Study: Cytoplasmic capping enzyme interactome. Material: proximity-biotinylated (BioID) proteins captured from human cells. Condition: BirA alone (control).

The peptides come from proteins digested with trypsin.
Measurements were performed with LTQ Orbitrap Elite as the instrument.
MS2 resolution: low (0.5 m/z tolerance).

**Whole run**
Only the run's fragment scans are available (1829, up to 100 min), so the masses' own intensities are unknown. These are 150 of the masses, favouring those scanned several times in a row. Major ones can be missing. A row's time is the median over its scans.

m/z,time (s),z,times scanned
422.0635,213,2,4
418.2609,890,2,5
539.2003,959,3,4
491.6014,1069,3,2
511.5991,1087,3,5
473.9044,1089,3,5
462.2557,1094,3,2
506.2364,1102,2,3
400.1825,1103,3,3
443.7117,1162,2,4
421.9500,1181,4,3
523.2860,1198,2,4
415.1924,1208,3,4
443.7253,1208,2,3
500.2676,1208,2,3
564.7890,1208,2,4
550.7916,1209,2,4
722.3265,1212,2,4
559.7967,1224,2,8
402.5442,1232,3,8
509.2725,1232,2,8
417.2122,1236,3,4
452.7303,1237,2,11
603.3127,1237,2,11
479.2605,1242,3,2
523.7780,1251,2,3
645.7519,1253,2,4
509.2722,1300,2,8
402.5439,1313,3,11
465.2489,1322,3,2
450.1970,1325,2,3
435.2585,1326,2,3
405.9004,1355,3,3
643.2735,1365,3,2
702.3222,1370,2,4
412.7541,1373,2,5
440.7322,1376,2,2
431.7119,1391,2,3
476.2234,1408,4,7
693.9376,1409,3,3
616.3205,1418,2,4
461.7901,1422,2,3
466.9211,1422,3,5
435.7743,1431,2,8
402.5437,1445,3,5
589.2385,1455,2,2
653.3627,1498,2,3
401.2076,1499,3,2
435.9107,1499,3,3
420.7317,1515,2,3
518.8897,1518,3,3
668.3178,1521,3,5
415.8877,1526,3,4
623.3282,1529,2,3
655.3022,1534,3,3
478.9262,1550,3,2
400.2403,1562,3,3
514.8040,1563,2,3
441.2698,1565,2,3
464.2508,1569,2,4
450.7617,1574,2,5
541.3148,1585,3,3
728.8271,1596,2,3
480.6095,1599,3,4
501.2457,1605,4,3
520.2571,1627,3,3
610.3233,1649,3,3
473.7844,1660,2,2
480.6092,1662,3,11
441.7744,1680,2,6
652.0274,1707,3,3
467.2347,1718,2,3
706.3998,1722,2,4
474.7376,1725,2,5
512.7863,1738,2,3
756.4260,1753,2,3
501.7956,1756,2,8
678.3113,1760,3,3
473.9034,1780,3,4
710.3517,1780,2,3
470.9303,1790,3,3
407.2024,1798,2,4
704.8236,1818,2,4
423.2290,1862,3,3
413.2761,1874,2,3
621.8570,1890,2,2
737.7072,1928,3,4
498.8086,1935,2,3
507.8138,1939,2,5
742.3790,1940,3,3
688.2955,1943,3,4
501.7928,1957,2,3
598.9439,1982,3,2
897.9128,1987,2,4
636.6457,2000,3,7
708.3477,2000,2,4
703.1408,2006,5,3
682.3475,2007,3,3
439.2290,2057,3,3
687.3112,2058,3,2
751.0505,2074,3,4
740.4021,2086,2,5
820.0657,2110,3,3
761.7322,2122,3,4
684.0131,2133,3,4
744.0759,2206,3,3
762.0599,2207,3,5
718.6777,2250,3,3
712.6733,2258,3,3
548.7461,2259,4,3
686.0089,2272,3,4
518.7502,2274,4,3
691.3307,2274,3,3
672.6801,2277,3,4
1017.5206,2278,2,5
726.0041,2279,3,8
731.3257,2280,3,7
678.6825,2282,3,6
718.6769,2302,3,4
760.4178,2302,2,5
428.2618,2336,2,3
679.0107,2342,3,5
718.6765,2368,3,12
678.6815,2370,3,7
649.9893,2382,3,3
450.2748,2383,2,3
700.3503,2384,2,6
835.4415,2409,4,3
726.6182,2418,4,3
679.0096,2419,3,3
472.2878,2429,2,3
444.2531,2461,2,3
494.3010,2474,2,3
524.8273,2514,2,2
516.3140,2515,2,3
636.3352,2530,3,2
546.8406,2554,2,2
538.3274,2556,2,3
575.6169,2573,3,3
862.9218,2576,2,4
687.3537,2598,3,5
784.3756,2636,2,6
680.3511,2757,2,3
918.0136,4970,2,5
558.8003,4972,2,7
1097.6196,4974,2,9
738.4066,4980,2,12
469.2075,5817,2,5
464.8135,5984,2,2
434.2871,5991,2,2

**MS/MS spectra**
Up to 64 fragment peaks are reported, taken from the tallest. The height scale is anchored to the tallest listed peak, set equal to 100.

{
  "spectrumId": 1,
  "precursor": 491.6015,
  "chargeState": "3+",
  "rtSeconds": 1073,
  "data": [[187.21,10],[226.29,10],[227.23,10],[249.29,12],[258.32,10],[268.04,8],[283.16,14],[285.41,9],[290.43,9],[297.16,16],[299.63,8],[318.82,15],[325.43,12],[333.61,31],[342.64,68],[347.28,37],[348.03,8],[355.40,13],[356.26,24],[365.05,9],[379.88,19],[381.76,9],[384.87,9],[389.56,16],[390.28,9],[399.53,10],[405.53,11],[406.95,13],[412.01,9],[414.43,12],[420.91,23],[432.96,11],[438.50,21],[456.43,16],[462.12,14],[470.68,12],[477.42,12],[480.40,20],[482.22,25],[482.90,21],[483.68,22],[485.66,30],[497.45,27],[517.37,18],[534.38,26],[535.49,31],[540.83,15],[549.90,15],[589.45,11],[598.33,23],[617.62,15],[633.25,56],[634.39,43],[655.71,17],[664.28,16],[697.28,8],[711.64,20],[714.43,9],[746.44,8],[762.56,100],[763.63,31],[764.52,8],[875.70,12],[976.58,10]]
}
Candidate: RKPDTIEVQQMK
Confidence: very high
From: Ezrin (EZR, P15311) (or a close relative)
Annotated peaks: 534.38 is y(4); 633.25 is y(5); 762.56 is y(6); 381.76 is y(6)²⁺; 875.70 is y(7); 438.50 is y(7)²⁺; 976.58 is y(8); 285.41 is b(2); 497.45 is b(4); 249.29 is b(4)²⁺; 711.64 is b(6); 356.26 is b(6)²⁺; 420.91 is b(7)²⁺; 470.68 is b(8)²⁺; 664.28 is b(11)²⁺; 517.37 is y(4)-NH3; 347.28 is b(6)-H2O²⁺; 598.33 is b(5) or b(10)²⁺; 485.66 is p-H2O³⁺; 763.63 is y(6) 13C

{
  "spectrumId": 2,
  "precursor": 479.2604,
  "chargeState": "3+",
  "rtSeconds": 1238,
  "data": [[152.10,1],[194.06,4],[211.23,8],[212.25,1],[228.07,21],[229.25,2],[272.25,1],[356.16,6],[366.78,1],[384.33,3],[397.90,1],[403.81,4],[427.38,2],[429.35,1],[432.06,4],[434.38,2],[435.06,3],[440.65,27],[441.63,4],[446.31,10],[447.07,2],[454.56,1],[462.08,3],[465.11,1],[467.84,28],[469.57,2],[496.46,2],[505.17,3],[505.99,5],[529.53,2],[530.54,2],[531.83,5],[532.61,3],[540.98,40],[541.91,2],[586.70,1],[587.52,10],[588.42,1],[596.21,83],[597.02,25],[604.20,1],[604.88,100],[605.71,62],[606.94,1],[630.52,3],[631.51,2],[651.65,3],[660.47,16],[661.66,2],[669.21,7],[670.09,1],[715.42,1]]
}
Candidate: VQQAELHTGSLPR
Confidence: very high
From: Acetyl-CoA carboxylase 1 (ACACA, Q13085)
Annotated peaks: 384.33 is y(7)²⁺; 440.65 is y(8)²⁺; 505.17 is y(9)²⁺; 540.98 is y(10)²⁺; 604.88 is y(11)²⁺; 446.31 is y(12)³⁺; 228.07 is b(2); 356.16 is b(3); 427.38 is b(4)

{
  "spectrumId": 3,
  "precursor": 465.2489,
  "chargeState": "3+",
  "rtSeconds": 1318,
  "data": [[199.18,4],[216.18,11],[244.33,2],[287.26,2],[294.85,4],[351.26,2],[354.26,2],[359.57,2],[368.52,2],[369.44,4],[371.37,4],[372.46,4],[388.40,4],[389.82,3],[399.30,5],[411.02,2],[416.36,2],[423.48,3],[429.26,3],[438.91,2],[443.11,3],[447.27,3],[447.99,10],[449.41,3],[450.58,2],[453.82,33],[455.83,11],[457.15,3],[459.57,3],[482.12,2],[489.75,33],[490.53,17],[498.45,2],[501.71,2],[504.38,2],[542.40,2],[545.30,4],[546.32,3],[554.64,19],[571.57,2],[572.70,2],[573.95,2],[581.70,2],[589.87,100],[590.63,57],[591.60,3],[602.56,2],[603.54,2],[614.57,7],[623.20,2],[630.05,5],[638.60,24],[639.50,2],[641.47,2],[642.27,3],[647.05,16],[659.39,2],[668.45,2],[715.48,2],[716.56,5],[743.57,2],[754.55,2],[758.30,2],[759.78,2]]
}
Candidate: TNAENEFVTIKK
Confidence: very high
From: Keratin, type II cytoskeletal 1 (KRT1, P04264) (or a close relative), a common contaminant
Annotated peaks: 388.40 is y(3); 489.75 is y(8)²⁺; 554.64 is y(9)²⁺; 589.87 is y(10)²⁺; 647.05 is y(11)²⁺; 216.18 is b(2); 287.26 is b(3); 659.39 is b(6); 199.18 is b(2)-NH3

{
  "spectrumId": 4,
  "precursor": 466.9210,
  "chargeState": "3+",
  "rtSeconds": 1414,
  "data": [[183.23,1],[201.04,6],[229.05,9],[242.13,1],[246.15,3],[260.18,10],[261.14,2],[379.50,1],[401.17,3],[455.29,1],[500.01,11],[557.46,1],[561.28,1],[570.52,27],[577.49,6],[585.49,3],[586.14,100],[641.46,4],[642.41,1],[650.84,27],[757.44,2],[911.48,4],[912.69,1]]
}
Candidate: VEGDLKGPEVDIK
Confidence: very low
Lower-ranked matches: VEGDLKGPEVDLK (very low)
These differ only by I and L, which have the same mass.
From: Neuroblast differentiation-associated protein AHNAK (AHNAK, Q09666), if the peptide is right
Annotated peaks (best match): 260.18 is y(2); 757.44 is y(7); 500.01 is y(9)²⁺; 586.14 is y(11)²⁺; 229.05 is b(2); 401.17 is b(4); 570.52 is b(11)²⁺; 641.46 is y(12)-H2O²⁺

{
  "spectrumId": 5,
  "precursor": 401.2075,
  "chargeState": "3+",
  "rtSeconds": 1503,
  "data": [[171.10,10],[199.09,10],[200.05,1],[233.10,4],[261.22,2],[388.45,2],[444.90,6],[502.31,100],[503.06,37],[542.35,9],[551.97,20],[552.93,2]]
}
Candidate: VVDLMAHMASK
Confidence: high
From: Glyceraldehyde-3-phosphate dehydrogenase (GAPDH, P04406)
Annotated peaks: 388.45 is y(7)²⁺; 444.90 is y(8)²⁺; 502.31 is y(9)²⁺; 551.97 is y(10)²⁺; 199.09 is b(2); 171.10 is a(2)

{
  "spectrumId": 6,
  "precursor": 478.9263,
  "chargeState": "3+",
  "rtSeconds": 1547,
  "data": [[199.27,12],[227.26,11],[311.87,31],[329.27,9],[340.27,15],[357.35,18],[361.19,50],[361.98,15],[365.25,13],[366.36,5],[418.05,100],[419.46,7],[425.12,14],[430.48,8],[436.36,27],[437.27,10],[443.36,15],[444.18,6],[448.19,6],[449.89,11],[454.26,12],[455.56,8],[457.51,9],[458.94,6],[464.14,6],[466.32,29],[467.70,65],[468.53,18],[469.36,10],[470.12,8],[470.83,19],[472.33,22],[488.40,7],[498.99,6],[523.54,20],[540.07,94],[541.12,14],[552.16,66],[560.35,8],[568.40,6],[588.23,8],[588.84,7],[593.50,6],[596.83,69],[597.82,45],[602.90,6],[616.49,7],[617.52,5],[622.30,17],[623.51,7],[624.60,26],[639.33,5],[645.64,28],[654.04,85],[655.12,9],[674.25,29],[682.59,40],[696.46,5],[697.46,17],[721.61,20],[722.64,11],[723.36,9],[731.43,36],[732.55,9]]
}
Candidate: AGNNMLLVGVHGPR
Confidence: very high
From: Filamin-A (FLNA, P21333)
Annotated peaks: 329.27 is y(3); 466.32 is y(4); 622.30 is y(6); 311.87 is y(6)²⁺; 721.61 is y(7); 361.19 is y(7)²⁺; 418.05 is y(8)²⁺; 540.07 is y(10)²⁺; 596.83 is y(11)²⁺; 654.04 is y(12)²⁺; 682.59 is y(13)²⁺; 357.35 is b(4); 488.40 is b(5); 340.27 is b(4)-NH3; 696.46 is b(7)-H2O; 722.64 is y(7) 13C

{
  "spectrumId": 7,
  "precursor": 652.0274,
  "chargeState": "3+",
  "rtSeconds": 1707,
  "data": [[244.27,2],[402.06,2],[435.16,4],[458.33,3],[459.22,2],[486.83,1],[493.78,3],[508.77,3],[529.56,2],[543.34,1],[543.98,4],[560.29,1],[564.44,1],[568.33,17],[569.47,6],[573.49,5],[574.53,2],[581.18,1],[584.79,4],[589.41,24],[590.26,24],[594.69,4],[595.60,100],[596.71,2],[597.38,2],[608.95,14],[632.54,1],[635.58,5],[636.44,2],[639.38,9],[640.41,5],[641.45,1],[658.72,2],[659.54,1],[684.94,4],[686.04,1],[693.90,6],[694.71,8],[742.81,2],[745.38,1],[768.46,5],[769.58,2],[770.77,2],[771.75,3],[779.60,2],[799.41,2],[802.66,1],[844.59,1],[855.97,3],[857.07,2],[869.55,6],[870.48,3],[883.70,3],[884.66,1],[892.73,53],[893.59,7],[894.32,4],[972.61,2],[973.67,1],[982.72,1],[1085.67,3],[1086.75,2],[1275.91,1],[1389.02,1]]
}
Candidate: VAPEEHPVLLTEAPLNPK
Confidence: high
From: Actin, cytoplasmic 2 (ACTG1, P63261) (or a close relative)
Annotated peaks: 244.27 is y(2); 568.33 is y(5); 639.38 is y(6); 768.46 is y(7); 869.55 is y(8); 435.16 is y(8)²⁺; 892.73 is y(16)²⁺; 595.60 is y(16)³⁺; 972.61 is b(9); 1085.67 is b(10); 693.90 is b(13)²⁺; 855.97 is b(16)²⁺; 584.79 is b(11)-H2O²⁺; 684.94 is b(13)-H2O²⁺; 569.47 is y(5) 13C; 640.41 is y(6) 13C; 769.58 is y(7) 13C; 870.48 is y(8) 13C; 973.67 is b(9) 13C; 1086.75 is b(10) 13C

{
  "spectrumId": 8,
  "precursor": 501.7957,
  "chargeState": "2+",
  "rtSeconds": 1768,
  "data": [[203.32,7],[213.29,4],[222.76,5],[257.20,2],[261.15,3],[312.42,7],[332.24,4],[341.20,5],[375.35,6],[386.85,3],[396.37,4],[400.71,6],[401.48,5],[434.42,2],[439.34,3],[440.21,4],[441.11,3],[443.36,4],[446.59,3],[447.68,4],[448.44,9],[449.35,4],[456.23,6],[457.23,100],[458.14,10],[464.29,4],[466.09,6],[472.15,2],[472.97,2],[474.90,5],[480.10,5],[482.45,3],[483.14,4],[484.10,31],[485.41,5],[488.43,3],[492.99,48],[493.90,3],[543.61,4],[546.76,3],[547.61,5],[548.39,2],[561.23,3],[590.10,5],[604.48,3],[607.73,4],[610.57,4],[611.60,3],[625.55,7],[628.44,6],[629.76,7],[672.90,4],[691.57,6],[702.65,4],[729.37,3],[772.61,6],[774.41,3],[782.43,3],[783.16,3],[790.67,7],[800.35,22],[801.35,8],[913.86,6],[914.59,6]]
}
Candidate: LVVSTQTALA
Confidence: very high
From: Albumin (ALB, P02769, Bos taurus), a common contaminant
Annotated peaks: 203.32 is y(2); 375.35 is y(4); 604.48 is y(6); 691.57 is y(7); 790.67 is y(8); 213.29 is b(2); 312.42 is b(3); 628.44 is b(6); 800.35 is b(8); 485.41 is y(5)-H2O; 482.45 is b(5)-H2O; 610.57 is b(6)-H2O; 492.99 is p-H2O²⁺; 801.35 is b(8) 13C

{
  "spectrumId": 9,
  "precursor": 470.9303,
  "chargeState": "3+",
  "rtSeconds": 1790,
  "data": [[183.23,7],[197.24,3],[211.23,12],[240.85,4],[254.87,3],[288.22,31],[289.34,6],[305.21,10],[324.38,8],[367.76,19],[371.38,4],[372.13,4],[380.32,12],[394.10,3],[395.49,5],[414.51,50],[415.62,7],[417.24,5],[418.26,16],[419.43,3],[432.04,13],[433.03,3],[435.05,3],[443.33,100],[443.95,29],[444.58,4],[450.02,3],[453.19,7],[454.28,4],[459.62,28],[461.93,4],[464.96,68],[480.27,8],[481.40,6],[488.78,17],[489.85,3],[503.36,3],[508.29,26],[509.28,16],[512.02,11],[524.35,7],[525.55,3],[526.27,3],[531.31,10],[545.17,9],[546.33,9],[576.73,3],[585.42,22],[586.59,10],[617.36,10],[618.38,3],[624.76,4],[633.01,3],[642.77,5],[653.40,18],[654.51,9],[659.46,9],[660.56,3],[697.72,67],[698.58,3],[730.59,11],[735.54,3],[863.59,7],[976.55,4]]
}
Candidate: QLFHPEQLITGK
Confidence: moderate
Lower-ranked matches: QIFHPEQLITGK (very low)
These differ only by I and L, which have the same mass.
From: Tubulin alpha-1B chain (TUBA1B, P68363) (or a close relative)
Annotated peaks (best match): 305.21 is y(3); 418.26 is y(4); 531.31 is y(5); 659.46 is y(6); 443.33 is y(8)²⁺; 512.02 is y(9)²⁺; 585.42 is y(10)²⁺; 526.27 is b(4); 288.22 is y(3)-NH3; 508.29 is b(4)-H2O; 367.76 is b(6)-H2O²⁺; 464.96 is p-H2O³⁺; 419.43 is y(4) 13C; 660.56 is y(6) 13C

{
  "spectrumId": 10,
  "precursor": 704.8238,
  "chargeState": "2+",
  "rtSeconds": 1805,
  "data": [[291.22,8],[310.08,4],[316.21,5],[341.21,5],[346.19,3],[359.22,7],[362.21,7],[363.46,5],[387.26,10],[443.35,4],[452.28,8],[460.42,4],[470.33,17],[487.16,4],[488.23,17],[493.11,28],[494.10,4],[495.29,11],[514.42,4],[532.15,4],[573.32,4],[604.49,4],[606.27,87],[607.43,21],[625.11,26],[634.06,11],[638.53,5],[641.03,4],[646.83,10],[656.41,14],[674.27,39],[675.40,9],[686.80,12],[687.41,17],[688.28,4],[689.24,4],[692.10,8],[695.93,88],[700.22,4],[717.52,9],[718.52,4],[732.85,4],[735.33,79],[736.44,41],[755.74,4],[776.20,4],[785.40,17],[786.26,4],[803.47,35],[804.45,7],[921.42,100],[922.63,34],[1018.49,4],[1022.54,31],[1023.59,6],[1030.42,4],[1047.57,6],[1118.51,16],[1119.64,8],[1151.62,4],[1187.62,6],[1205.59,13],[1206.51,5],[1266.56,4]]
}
Candidate: AADETWEPFASGK
Confidence: very high
From: Transthyretin (TTR, O46375, Bos taurus), a common contaminant
Annotated peaks: 291.22 is y(3); 362.21 is y(4); 606.27 is y(6); 735.33 is y(7); 921.42 is y(8); 1022.54 is y(9); 1151.62 is y(10); 1266.56 is y(11); 634.06 is y(11)²⁺; 387.26 is b(4); 488.23 is b(5); 674.27 is b(6); 803.47 is b(7); 1047.57 is b(9); 1118.51 is b(10); 1205.59 is b(11); 717.52 is y(7)-H2O; 452.28 is y(8)-H2O²⁺; 470.33 is b(5)-H2O; 656.41 is b(6)-H2O; 785.40 is b(7)-H2O; 1187.62 is b(11)-H2O; 695.93 is p-H2O²⁺; 607.43 is y(6) 13C; 675.40 is b(6) 13C; 736.44 is y(7) 13C; 786.26 is b(7)-H2O 13C; 804.45 is b(7) 13C; 1023.59 is y(9) 13C; 1119.64 is b(10) 13C; 1206.51 is b(11) 13C

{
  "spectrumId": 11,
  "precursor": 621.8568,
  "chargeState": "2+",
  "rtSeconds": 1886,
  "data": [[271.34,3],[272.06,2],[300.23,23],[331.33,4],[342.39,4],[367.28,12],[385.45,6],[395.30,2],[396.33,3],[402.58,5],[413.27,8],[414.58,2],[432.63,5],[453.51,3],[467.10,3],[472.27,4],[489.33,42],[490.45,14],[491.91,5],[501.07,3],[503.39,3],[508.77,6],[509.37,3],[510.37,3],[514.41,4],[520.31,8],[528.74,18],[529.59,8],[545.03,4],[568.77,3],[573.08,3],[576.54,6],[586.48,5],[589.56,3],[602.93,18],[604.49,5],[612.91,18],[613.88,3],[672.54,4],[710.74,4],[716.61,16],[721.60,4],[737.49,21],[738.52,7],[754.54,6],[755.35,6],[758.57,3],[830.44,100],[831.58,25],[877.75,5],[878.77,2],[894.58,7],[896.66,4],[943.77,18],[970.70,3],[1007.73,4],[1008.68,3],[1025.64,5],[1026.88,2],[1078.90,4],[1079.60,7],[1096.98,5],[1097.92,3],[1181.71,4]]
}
Candidate: ADLINNLGTIAK
Confidence: very high
From: Heat shock protein HSP 90-beta (HSP90AB1, P08238) (or a close relative)
Annotated peaks: 331.33 is y(3); 489.33 is y(5); 716.61 is y(7); 830.44 is y(8); 943.77 is y(9); 528.74 is y(10)²⁺; 300.23 is b(3); 413.27 is b(4); 754.54 is b(7); 1025.64 is b(10); 395.30 is b(4)-H2O; 509.37 is b(5)-H2O; 737.49 is b(7)-NH3; 894.58 is b(9)-H2O; 1007.73 is b(10)-H2O; 1079.60 is b(11)-NH3; 385.45 is a(4); 612.91 is p-H2O²⁺; 490.45 is y(5) 13C; 738.52 is b(7)-NH3 13C; 831.58 is y(8) 13C

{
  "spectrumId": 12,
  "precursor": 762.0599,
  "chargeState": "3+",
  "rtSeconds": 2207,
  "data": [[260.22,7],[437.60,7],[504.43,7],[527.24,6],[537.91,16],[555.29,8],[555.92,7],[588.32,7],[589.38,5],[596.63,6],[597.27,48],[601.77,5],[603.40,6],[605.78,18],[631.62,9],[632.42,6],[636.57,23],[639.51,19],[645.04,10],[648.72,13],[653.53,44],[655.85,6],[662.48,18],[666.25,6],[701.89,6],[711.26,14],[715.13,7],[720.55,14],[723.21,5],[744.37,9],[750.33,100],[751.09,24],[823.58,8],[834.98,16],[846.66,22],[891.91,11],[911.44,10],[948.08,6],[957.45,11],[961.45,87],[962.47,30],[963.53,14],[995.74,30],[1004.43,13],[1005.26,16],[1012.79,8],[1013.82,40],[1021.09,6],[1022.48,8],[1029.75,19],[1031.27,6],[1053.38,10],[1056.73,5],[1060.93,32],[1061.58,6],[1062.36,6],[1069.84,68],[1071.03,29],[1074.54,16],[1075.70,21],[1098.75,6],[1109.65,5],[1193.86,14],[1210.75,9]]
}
Candidate: IITHPNFN[+0.9840]GNTLDNDIMLIK
Confidence: high
Lower-ranked matches: IITHPNFNGN[+0.9840]TLDNDIMLIK (very low)
The doubt is over which residue is modified.
From: Trypsin (P00761, Sus scrofa), a common contaminant
Annotated peaks (best match): 260.22 is y(2); 504.43 is y(4); 846.66 is y(7); 961.45 is y(8); 1074.54 is y(9); 537.91 is y(9)²⁺; 588.32 is y(10)²⁺; 1029.75 is y(18)²⁺; 823.58 is b(7); 995.74 is b(9); 1109.65 is b(10); 555.29 is b(10)²⁺; 1210.75 is b(11); 605.78 is b(11)²⁺; 662.48 is b(12)²⁺; 1069.84 is b(19)²⁺; 1056.73 is y(9)-H2O; 636.57 is y(11)-H2O²⁺; 597.27 is b(11)-H2O²⁺ or b(11)-NH3²⁺; 962.47 is y(8) 13C

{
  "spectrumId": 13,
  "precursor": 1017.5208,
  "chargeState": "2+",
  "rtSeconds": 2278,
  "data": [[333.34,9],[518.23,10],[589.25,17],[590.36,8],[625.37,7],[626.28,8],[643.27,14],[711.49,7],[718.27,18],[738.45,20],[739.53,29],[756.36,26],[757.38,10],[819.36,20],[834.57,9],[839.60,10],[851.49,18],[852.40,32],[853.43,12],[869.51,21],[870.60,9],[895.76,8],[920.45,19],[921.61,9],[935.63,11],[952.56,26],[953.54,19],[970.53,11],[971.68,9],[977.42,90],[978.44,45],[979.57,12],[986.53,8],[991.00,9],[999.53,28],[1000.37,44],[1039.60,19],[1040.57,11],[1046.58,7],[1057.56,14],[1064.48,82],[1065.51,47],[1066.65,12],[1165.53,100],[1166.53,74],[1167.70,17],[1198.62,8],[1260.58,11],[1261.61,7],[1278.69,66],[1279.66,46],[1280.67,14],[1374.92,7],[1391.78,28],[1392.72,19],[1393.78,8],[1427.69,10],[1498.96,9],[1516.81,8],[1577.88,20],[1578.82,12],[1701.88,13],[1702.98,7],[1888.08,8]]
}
Candidate: INTQWLLTSGTTEANAWK
Confidence: very high
From: Streptavidin (P22629, Streptomyces avidinii), a common contaminant
Annotated peaks: 333.34 is y(2); 518.23 is y(4); 589.25 is y(5); 718.27 is y(6); 819.36 is y(7); 920.45 is y(8); 977.42 is y(9); 1064.48 is y(10); 1165.53 is y(11); 1278.69 is y(12); 1391.78 is y(13); 1577.88 is y(14); 643.27 is b(5); 756.36 is b(6); 869.51 is b(7); 970.53 is b(8); 1057.56 is b(9); 1516.81 is b(14); 1701.88 is b(16); 1888.08 is b(17); 1046.58 is y(10)-H2O; 1260.58 is y(12)-H2O; 625.37 is b(5)-H2O; 626.28 is b(5)-NH3; 738.45 is b(6)-H2O; 851.49 is b(7)-H2O; 852.40 is b(7)-NH3; 952.56 is b(8)-H2O; 1039.60 is b(9)-H2O; 1198.62 is b(11)-NH3; 1427.69 is b(13)-H2O; 590.36 is y(5) 13C; 757.38 is b(6) 13C; 870.60 is b(7) 13C; 921.61 is y(8) 13C; 971.68 is b(8) 13C; 978.44 is y(9) 13C; 1065.51 is y(10) 13C; 1166.53 is y(11) 13C; 1279.66 is y(12) 13C; 1392.72 is y(13) 13C; 1578.82 is y(14) 13C; 1702.98 is b(16) 13C

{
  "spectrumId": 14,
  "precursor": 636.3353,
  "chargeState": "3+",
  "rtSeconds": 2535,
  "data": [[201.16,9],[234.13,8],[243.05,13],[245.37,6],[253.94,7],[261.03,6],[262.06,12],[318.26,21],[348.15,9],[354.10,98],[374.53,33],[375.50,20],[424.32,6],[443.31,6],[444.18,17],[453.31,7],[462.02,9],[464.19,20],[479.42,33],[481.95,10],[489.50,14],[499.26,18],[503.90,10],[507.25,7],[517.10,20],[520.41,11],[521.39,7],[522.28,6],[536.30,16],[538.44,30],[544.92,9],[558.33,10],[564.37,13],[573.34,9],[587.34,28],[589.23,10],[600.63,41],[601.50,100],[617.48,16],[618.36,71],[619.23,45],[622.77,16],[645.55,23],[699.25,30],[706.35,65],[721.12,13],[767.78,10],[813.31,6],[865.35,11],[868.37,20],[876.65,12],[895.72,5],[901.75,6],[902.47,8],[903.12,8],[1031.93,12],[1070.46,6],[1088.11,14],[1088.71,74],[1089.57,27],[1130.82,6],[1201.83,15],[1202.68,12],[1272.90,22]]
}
Candidate: AALELFEQEGLAPYLSR
Confidence: very high
From: Bifunctional ligase/repressor BirA (birA, P06709, Escherichia coli), a common contaminant
Annotated peaks: 538.44 is y(4); 318.26 is y(5)²⁺; 706.35 is y(6); 354.10 is y(6)²⁺; 876.65 is y(8); 645.55 is b(6); 902.47 is b(8); 1088.71 is b(10); 544.92 is b(10)²⁺; 1201.83 is b(11); 601.50 is b(11)²⁺; 1272.90 is b(12); 245.37 is y(2)-NH3; 520.41 is y(4)-H2O; 617.48 is y(5)-H2O or a(6); 1089.57 is b(10) 13C; 1202.68 is b(11) 13C

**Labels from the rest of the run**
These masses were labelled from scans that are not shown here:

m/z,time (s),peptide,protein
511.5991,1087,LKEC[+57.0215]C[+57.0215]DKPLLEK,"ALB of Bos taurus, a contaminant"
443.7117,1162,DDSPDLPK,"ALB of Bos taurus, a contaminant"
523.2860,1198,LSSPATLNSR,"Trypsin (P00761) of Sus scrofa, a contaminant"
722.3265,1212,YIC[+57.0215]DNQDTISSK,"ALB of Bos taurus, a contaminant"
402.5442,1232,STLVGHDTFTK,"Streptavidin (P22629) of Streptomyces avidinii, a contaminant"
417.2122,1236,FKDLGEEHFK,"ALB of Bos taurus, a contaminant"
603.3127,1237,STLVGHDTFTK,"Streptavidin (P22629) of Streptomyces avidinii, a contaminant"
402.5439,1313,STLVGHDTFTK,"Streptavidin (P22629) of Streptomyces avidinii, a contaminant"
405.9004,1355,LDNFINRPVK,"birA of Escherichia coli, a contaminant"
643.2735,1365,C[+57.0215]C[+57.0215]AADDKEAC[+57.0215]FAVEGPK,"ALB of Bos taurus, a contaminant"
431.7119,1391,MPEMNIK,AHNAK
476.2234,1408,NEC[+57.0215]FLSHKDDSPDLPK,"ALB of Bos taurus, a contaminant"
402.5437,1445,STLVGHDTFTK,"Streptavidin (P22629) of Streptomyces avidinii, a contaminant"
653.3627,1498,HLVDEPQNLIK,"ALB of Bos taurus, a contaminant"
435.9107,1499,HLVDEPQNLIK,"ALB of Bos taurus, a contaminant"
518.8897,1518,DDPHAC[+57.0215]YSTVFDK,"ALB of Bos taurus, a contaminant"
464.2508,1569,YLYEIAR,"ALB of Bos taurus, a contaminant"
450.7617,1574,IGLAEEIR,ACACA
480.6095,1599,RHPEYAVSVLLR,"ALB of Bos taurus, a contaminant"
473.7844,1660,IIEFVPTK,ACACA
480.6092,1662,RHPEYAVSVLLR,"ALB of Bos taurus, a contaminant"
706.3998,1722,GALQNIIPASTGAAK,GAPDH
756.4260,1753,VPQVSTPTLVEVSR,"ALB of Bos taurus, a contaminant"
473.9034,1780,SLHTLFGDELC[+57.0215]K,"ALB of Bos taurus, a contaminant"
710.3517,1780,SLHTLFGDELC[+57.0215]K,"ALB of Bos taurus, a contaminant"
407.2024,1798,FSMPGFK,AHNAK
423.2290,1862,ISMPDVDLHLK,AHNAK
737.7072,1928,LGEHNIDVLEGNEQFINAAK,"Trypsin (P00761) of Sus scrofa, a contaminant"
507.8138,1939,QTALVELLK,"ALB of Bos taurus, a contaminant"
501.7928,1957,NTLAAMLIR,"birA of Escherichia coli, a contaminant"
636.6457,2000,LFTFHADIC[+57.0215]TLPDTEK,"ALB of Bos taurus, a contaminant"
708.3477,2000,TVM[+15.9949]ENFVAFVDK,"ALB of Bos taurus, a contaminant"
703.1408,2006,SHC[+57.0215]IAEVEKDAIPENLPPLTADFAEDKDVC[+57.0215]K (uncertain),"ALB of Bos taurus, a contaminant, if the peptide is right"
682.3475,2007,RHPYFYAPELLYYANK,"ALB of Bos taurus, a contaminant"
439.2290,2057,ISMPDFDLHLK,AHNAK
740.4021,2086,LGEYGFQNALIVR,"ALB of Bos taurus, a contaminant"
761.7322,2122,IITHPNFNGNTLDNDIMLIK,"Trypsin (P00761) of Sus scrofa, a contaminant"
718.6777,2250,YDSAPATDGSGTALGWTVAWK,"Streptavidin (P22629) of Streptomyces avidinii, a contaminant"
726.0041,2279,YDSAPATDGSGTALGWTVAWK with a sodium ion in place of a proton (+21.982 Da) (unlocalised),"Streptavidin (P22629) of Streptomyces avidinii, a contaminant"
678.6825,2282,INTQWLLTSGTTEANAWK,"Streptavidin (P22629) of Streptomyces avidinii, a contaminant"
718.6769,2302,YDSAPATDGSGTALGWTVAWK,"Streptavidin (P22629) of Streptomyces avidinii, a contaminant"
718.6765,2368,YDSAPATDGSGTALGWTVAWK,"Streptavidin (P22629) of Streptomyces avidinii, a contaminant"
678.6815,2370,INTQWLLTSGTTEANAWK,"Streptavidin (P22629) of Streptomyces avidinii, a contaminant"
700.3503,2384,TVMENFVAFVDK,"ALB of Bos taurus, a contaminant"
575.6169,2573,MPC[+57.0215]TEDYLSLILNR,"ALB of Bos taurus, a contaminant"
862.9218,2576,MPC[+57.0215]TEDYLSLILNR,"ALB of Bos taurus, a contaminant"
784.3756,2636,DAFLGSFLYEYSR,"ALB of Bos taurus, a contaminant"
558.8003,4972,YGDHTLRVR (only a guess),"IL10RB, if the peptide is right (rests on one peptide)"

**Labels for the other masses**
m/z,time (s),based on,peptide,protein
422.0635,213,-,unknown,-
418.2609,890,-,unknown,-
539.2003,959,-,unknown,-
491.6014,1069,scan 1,RKPDTIEVQQMK,EZR (or a close relative)
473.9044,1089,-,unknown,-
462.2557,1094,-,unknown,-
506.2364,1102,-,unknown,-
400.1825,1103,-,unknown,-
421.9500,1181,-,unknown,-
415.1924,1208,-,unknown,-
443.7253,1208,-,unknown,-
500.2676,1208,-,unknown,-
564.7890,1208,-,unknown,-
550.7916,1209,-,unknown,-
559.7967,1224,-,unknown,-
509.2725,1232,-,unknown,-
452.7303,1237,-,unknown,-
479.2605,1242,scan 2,VQQAELHTGSLPR,ACACA
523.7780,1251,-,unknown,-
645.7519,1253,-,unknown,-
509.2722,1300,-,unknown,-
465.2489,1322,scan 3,TNAENEFVTIKK,"KRT1 (or a close relative), a contaminant"
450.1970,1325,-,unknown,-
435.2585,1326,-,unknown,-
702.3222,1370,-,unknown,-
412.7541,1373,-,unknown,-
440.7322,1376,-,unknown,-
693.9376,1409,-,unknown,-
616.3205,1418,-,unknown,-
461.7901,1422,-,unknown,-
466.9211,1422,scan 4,VEGDLKGPEVDIK (only a guess),"AHNAK, if the peptide is right"
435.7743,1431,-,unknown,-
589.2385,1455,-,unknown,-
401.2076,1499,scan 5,VVDLMAHMASK,GAPDH
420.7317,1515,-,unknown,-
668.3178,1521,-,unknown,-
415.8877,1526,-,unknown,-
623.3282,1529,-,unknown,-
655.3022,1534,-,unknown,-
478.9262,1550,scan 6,AGNNMLLVGVHGPR,FLNA
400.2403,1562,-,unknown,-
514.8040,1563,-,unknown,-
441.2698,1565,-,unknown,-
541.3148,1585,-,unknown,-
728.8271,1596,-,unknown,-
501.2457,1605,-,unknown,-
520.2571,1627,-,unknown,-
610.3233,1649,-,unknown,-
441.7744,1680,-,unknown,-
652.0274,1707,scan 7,VAPEEHPVLLTEAPLNPK,ACTG1 (or a close relative)
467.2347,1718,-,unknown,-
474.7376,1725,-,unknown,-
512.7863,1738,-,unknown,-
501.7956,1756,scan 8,LVVSTQTALA,"ALB of Bos taurus, a contaminant"
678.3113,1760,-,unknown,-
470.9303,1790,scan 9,QLFHPEQLITGK (I or L uncertain),TUBA1B (or a close relative)
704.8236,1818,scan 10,AADETWEPFASGK,"TTR of Bos taurus, a contaminant"
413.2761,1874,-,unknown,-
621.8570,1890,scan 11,ADLINNLGTIAK,HSP90AB1 (or a close relative)
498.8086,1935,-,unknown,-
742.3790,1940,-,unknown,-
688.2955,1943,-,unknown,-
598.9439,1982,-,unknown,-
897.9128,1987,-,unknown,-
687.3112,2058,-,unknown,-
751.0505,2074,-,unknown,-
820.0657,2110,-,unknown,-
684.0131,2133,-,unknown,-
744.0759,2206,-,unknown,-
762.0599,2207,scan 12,IITHPNFN[+0.9840]GNTLDNDIMLIK (site uncertain),"Trypsin (P00761) of Sus scrofa, a contaminant"
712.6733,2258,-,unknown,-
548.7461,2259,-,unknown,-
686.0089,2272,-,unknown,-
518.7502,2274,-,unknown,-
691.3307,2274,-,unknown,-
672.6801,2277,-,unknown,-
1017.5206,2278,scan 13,INTQWLLTSGTTEANAWK,"Streptavidin (P22629) of Streptomyces avidinii, a contaminant"
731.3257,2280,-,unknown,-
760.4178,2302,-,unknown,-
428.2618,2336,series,"likely a PEG-type polymer or detergent, one of a series with steps of C2H4O",-
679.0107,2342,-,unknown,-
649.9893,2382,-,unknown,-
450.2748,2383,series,"likely a PEG-type polymer or detergent, one of a series with steps of C2H4O",-
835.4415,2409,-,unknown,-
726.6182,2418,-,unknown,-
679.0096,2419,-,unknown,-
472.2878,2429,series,"likely a PEG-type polymer or detergent, one of a series with steps of C2H4O",-
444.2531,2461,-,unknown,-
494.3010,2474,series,"likely a PEG-type polymer or detergent, one of a series with steps of C2H4O",-
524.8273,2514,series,"likely a PEG-type polymer or detergent, one of a series with steps of C2H4O",-
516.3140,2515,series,"likely a PEG-type polymer or detergent, one of a series with steps of C2H4O",-
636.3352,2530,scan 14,AALELFEQEGLAPYLSR,"birA of Escherichia coli, a contaminant"
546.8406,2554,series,"likely a PEG-type polymer or detergent, one of a series with steps of C2H4O",-
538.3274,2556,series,"likely a PEG-type polymer or detergent, one of a series with steps of C2H4O",-
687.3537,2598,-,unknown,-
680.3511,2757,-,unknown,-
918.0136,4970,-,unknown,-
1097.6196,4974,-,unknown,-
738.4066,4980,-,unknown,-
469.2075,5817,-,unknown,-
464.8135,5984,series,"likely a PEG-type polymer or detergent, one of a series with steps of C2H4O",-
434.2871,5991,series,"likely a PEG-type polymer or detergent, one of a series with steps of C2H4O",-

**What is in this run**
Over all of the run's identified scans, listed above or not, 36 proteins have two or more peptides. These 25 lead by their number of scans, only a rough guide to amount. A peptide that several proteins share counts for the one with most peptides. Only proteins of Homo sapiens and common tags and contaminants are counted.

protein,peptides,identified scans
"Streptavidin (P22629, Streptomyces avidinii), a common contaminant",9,243
"Albumin (ALB, P02769, Bos taurus), a common contaminant",43,189
"Neuroblast differentiation-associated protein AHNAK (AHNAK, Q09666)",51,73
"Filamin-A (FLNA, P21333)",43,66
"Acetyl-CoA carboxylase 1 (ACACA, Q13085)",35,48
"Keratin, type II cytoskeletal 1 (KRT1, P04264), a common contaminant",13,22
"Trypsin (P00761, Sus scrofa), a common contaminant",4,21
"Tubulin beta chain (TUBB, P07437)",12,18
"Bifunctional ligase/repressor BirA (birA, P06709, Escherichia coli), a common contaminant",9,17
"Heat shock protein HSP 90-beta (HSP90AB1, P08238)",10,15
"Tubulin alpha-1B chain (TUBA1B, P68363) (or a close relative)",8,15
"Glyceraldehyde-3-phosphate dehydrogenase (GAPDH, P04406)",7,14
"Transthyretin (TTR, O46375, Bos taurus), a common contaminant",4,11
"Actin, cytoplasmic 2 (ACTG1, P63261) (or a close relative)",8,10
"Keratin, type I cytoskeletal 10 (KRT10, P13645), a common contaminant",8,10
"Elongation factor 1-alpha 1 (EEF1A1, P68104) (or a close relative)",6,10
"Heat shock cognate 71 kDa protein (HSPA8, P11142)",7,9
"60 kDa heat shock protein, mitochondrial (HSPD1, P10809)",6,7
"14-3-3 protein zeta/delta (YWHAZ, P63104)",5,7
"Pyruvate kinase PKM (PKM, P14618)",6,6
"Keratin, type I cytoskeletal 9 (KRT9, P35527), a common contaminant",4,5
"L-lactate dehydrogenase B chain (LDHB, P07195)",4,4
"Peroxiredoxin-1 (PRDX1, Q06830)",4,4
"Annexin A2 (ANXA2, P07355)",4,4
"L-lactate dehydrogenase A chain (LDHA, P00338)",4,4